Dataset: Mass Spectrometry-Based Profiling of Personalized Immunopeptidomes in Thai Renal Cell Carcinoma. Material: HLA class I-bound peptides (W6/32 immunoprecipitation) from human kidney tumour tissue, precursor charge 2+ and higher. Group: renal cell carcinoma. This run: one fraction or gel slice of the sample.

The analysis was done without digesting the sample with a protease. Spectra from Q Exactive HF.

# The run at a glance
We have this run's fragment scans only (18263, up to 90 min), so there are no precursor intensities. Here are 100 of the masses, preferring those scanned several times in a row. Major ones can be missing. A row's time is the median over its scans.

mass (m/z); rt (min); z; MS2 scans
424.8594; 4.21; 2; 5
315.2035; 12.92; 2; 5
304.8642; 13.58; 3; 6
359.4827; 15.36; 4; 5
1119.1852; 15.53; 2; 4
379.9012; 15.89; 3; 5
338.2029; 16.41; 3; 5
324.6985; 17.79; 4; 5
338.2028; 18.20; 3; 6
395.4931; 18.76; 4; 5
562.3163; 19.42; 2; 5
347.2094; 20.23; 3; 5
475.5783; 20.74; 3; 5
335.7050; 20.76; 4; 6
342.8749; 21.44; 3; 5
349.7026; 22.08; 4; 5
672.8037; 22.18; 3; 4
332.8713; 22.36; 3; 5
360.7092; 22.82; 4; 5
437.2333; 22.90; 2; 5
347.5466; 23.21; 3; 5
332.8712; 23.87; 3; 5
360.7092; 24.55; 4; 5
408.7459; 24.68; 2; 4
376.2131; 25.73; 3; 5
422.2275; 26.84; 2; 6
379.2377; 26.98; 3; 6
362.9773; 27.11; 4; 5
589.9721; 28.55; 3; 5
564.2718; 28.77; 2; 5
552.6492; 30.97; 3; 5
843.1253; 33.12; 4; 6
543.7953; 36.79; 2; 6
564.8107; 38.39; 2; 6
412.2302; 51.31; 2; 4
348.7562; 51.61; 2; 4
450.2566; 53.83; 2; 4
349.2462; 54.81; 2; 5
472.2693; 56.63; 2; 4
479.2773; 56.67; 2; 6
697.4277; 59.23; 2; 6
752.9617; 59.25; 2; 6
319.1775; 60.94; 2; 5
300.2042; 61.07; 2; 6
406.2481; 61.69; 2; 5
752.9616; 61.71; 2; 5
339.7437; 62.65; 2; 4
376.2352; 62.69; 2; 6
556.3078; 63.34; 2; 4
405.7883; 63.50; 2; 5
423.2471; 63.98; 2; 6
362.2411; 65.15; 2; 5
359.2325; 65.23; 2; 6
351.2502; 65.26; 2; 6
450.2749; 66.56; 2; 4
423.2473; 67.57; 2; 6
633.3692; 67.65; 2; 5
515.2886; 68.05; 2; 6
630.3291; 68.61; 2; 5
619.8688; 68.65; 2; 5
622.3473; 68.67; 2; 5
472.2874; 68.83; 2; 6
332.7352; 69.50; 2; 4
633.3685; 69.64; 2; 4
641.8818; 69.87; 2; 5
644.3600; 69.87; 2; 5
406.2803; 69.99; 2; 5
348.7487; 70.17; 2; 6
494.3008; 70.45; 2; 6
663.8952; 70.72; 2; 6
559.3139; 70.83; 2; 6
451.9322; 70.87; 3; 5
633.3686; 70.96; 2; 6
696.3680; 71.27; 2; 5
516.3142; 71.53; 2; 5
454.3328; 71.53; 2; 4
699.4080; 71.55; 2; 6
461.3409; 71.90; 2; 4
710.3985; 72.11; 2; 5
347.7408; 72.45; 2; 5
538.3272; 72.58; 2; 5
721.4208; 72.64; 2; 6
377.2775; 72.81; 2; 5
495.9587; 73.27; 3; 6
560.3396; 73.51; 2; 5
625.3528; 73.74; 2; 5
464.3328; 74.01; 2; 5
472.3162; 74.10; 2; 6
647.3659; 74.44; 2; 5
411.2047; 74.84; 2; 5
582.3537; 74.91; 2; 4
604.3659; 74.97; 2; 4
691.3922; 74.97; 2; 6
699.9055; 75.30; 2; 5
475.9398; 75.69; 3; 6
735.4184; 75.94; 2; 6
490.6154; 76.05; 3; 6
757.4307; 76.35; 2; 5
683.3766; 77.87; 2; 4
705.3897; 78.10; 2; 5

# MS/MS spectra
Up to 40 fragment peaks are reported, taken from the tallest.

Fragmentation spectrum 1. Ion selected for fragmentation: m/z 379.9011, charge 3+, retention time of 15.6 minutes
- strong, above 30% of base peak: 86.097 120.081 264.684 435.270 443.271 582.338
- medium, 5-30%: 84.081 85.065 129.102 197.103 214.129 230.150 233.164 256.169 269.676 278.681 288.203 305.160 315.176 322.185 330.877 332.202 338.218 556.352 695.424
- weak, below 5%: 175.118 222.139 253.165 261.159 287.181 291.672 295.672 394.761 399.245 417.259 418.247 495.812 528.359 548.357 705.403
Top hit: GRTKIFIRF
Conf.: almost certain
Fragment assignments:
84.08,imm(K-NH3)
86.10,imm(L/I)
120.08,imm(F)
197.10,b2-NH3
214.13,b2
222.14,b4 2+
230.15,internal-TK
233.16,internal-IF-CO
261.16,internal-IF
269.68,b5-H2O 2+
278.68,b5 2+
287.18,a3
291.67,y4 2+
305.16,y2-NH3
315.18,b3
322.19,y2
417.26,y3-H2O
418.25,y3-NH3
435.27,y3
443.27,b4
528.36,a5
556.35,b5
582.34,y4
695.42,y5

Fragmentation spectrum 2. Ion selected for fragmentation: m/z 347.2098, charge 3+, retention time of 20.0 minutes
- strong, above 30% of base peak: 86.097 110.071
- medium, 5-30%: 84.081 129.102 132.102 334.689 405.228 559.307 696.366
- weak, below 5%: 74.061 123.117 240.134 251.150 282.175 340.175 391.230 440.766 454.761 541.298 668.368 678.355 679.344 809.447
Top hit: KESTLHLVL
Conf.: almost certain
Fragment assignments:
74.06,imm(T)
84.08,imm(K-NH3)
86.10,imm(L/I)
110.07,imm(H)
132.10,y1
240.13,b2-H2O
251.15,internal-LH
340.18,b6-NH3 2+
405.23,b7 2+
454.76,b8 2+
541.30,b5-H2O
559.31,b5
668.37,a6
678.36,b6-H2O
679.34,b6-NH3
696.37,b6
809.45,b7

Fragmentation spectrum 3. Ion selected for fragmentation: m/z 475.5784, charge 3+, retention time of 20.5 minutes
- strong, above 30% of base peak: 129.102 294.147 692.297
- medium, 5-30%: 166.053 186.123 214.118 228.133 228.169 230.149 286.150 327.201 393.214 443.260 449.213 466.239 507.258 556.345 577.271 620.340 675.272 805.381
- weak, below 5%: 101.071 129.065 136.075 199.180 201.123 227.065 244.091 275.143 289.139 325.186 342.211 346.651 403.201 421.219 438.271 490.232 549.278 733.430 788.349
Top hit: REYQDLLNVKM[Oxidation]
Conf.: almost certain
Fragment assignments:
101.07,imm(Q)
136.08,imm(Y)
166.05,y1
186.12,internal-NV-CO
214.12,internal-NV
228.13,internal-LN
228.17,internal-VK
230.15,y2-CH4SO
244.09,internal-QD
286.15,b2
289.14,b4 2+
294.15,y2
327.20,internal-LNV
342.21,internal-NVK
346.65,b5 2+
393.21,y3
421.22,a3
443.26,y4-CH4SO
449.21,b3
490.23,y4-NH3
507.26,y4
549.28,a4
556.35,y5-CH4SO
577.27,b4
620.34,y5
675.27,b5-NH3
692.30,b5
733.43,y6
788.35,b6-NH3
805.38,b6

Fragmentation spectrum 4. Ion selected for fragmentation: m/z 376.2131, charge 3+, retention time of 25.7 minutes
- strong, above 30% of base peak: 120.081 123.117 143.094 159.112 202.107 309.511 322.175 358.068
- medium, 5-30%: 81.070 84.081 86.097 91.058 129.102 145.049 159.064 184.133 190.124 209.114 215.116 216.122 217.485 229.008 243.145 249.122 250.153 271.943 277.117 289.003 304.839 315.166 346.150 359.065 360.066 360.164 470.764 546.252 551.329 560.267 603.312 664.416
Top hit: SVFELTFKR
Conf.: highly likely
Fragment assignments:
84.08,imm(K-NH3)
86.10,imm(L/I)
120.08,imm(F)
159.11,a2
470.76,y7 2+
551.33,y4
664.42,y5

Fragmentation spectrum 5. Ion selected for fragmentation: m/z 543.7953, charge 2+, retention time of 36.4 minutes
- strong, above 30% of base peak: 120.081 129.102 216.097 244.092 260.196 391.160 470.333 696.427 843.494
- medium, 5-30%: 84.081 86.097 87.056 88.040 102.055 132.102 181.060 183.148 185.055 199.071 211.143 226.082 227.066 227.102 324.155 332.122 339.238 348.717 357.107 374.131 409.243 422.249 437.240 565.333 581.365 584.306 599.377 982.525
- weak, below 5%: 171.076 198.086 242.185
Top hit: NEFPEPIKL
Conf.: almost certain
Fragment assignments:
84.08,imm(K-NH3)
86.10,imm(L/I)
87.06,a1
102.06,imm(E)
120.08,imm(F)
132.10,y1
183.15,internal-PI-CO
211.14,internal-PI
216.10,a2
226.08,b2-H2O
227.07,b2-NH3
227.10,internal-PE
242.19,y2-H2O
244.09,b2
260.20,y2
324.16,internal-PEP
339.24,internal-PIK
348.72,y6 2+
374.13,b3-NH3
391.16,b3
422.25,y7 2+
437.24,internal-PEPI
470.33,y4
565.33,internal-PEPIK
581.37,y5-H2O
599.38,y5
696.43,y6
843.49,y7

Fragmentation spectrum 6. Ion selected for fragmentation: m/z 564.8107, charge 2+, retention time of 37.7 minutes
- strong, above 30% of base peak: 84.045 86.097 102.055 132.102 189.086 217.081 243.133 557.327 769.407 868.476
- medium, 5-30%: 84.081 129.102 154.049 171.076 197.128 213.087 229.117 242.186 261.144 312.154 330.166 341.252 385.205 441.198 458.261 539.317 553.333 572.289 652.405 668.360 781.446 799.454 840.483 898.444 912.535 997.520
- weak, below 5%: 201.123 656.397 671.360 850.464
Top hit: SEIKVPDVEL
Conf.: almost certain
Fragment assignments:
84.05,imm(E-H2O)
84.08,imm(K-NH3)
86.10,imm(L/I)
102.06,imm(E)
132.10,y1
189.09,a2
197.13,internal-VP
201.12,internal-VE-CO
213.09,internal-PD
217.08,b2
229.12,internal-VE
242.19,internal-IK
243.13,y2-H2O
261.14,y2
312.15,b3-H2O
330.17,b3
341.25,internal-IKV
385.21,b7 2+
441.20,internal-PDVE
458.26,b4
539.32,b5-H2O
557.33,b5
572.29,y5
671.36,y6
769.41,b7
781.45,y7-H2O
799.45,y7
840.48,a8
850.46,b8-H2O
868.48,b8
912.54,y8
997.52,b9

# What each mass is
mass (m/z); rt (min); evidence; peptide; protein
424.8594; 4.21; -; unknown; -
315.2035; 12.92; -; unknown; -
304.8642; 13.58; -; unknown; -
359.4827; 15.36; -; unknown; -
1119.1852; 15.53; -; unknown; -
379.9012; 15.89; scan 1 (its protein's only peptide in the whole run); GRTKIFIRF; MYO1C (rests on one peptide)
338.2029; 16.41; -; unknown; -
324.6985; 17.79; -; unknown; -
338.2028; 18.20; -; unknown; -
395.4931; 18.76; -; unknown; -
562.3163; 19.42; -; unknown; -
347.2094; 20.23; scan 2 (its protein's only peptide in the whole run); KESTLHLVL; UBA52 (or a close relative) (rests on one peptide)
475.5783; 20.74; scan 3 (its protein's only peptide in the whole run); REYQDLLNVKM[Oxidation]; VIM (or a close relative) (rests on one peptide)
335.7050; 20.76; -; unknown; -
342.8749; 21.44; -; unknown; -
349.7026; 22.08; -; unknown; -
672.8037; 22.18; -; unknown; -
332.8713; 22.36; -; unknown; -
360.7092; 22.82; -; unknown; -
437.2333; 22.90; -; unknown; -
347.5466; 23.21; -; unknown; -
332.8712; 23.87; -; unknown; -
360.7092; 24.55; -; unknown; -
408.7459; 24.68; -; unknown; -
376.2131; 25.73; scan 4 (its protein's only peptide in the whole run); SVFELTFKR; VPS8 (rests on one peptide)
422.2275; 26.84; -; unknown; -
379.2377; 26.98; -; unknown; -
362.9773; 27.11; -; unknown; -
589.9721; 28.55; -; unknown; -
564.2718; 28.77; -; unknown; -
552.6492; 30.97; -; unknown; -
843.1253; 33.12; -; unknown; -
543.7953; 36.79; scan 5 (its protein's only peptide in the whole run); NEFPEPIKL; RAB7A (rests on one peptide)
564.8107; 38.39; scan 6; SEIKVPDVEL; AHNAK
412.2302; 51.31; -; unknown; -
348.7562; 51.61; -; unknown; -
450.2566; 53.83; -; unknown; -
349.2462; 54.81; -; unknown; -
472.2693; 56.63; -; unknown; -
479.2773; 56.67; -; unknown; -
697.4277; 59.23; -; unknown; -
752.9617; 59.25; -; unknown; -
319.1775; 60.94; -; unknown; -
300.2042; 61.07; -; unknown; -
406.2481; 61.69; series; probably a PEG-type polymer or detergent, in a series with steps of C2H4O; -
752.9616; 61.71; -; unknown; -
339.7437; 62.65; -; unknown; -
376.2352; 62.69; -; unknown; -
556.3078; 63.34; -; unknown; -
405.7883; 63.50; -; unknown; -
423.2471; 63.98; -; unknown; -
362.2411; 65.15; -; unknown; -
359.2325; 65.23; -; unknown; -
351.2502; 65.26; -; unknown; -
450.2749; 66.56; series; probably a PEG-type polymer or detergent, in a series with steps of C2H4O; -
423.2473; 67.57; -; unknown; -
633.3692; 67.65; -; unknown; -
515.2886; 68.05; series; probably a PEG-type polymer or detergent, in a series with steps of C2H4O; -
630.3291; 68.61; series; probably a PEG-type polymer or detergent, in a series with steps of C2H4O; -
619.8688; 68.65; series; probably a PEG-type polymer or detergent, in a series with steps of C2H4O; -
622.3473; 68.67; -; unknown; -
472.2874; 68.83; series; probably a PEG-type polymer or detergent, in a series with steps of C2H4O; -
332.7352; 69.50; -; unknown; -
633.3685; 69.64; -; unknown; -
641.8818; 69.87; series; probably a PEG-type polymer or detergent, in a series with steps of C2H4O; -
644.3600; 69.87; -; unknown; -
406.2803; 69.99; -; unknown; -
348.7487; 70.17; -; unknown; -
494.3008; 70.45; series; probably a PEG-type polymer or detergent, in a series with steps of C2H4O; -
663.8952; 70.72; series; probably a PEG-type polymer or detergent, in a series with steps of C2H4O; -
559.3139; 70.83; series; probably a PEG-type polymer or detergent, in a series with steps of C2H4O; -
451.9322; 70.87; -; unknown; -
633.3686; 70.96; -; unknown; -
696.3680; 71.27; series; probably a PEG-type polymer or detergent, in a series with steps of C2H4O; -
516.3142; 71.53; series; probably a PEG-type polymer or detergent, in a series with steps of C2H4O; -
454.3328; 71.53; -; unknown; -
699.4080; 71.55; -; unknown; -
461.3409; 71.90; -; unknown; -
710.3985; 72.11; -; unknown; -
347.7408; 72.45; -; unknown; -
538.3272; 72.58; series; probably a PEG-type polymer or detergent, in a series with steps of C2H4O; -
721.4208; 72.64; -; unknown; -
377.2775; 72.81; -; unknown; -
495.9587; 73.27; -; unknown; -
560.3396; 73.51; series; probably a PEG-type polymer or detergent, in a series with steps of C2H4O; -
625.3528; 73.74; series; probably a PEG-type polymer or detergent, in a series with steps of C2H4O; -
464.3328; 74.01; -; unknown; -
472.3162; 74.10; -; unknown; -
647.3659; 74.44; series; probably a PEG-type polymer or detergent, in a series with steps of C2H4O; -
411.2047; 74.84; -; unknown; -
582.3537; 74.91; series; probably a PEG-type polymer or detergent, in a series with steps of C2H4O; -
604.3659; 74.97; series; probably a PEG-type polymer or detergent, in a series with steps of C2H4O; -
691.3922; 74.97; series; probably a PEG-type polymer or detergent, in a series with steps of C2H4O; -
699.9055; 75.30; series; probably a PEG-type polymer or detergent, in a series with steps of C2H4O; -
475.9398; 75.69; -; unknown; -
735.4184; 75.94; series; probably a PEG-type polymer or detergent, in a series with steps of C2H4O; -
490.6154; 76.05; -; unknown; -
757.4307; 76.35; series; probably a PEG-type polymer or detergent, in a series with steps of C2H4O; -
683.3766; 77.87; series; probably a PEG-type polymer or detergent, in a series with steps of C2H4O; -
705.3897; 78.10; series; probably a PEG-type polymer or detergent, in a series with steps of C2H4O; -

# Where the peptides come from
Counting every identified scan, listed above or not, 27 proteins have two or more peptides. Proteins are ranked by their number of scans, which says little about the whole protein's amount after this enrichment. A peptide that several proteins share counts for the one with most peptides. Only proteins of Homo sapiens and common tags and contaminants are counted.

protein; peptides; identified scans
Dynein light chain roadblock-type 1 (DYNLRB1, Q9NP97); 2; 11
Nesprin-2 (SYNE2, Q8WXH0); 4; 9
Albumin (ALB, P02768); 5; 6
Neuroblast differentiation-associated protein AHNAK (AHNAK, Q09666); 3; 5
Hypoxia-inducible factor 1-alpha (HIF1A, Q16665); 3; 5
Endothelial PAS domain-containing protein 1 (EPAS1, Q99814); 2; 5
Myosin light polypeptide 6 (MYL6, P60660); 2; 4
Fermitin family homolog 2 (FERMT2, Q96AC1); 2; 4
Actin-related protein 2 (ACTR2, P61160); 2; 4
HLA class I histocompatibility antigen, alpha chain E (HLA-E, P13747); 3; 3
Coatomer subunit epsilon (COPE, O14579); 2; 3
26S proteasome non-ATPase regulatory subunit 2 (PSMD2, Q13200); 2; 3
Complement C3 (C3, P01024); 2; 3
Myosin-9 (MYH9, P35579) (or a close relative); 2; 3
Cytoplasmic dynein 1 heavy chain 1 (DYNC1H1, Q14204); 2; 2
Junction plakoglobin (JUP, P14923); 2; 2
Small ribosomal subunit protein eS6 (RPS6, P62753); 2; 2
Structural maintenance of chromosomes flexible hinge domain-containing protein 1 (SMCHD1, A6NHR9); 2; 2
BBSome complex member BBS1 (BBS1, Q8NFJ9); 2; 2
Band 4.1-like protein 1 (EPB41L1, Q9H4G0); 2; 2
Filamin-A (FLNA, P21333); 2; 2
Leucine-rich repeat flightless-interacting protein 2 (LRRFIP2, Q9Y608); 2; 2
Na(+)/H(+) exchange regulatory cofactor NHE-RF3 (PDZK1, Q5T2W1); 2; 2
Regulator of G-protein signaling 5 (RGS5, O15539); 2; 2
Src kinase-associated phosphoprotein 2 (SKAP2, O75563); 2; 2
1-phosphatidylinositol 3-phosphate 5-kinase (PIKFYVE, Q9Y2I7); 2; 2
Dolichyl-diphosphooligosaccharide--protein glycosyltransferase subunit 1 (RPN1, P04843); 2; 2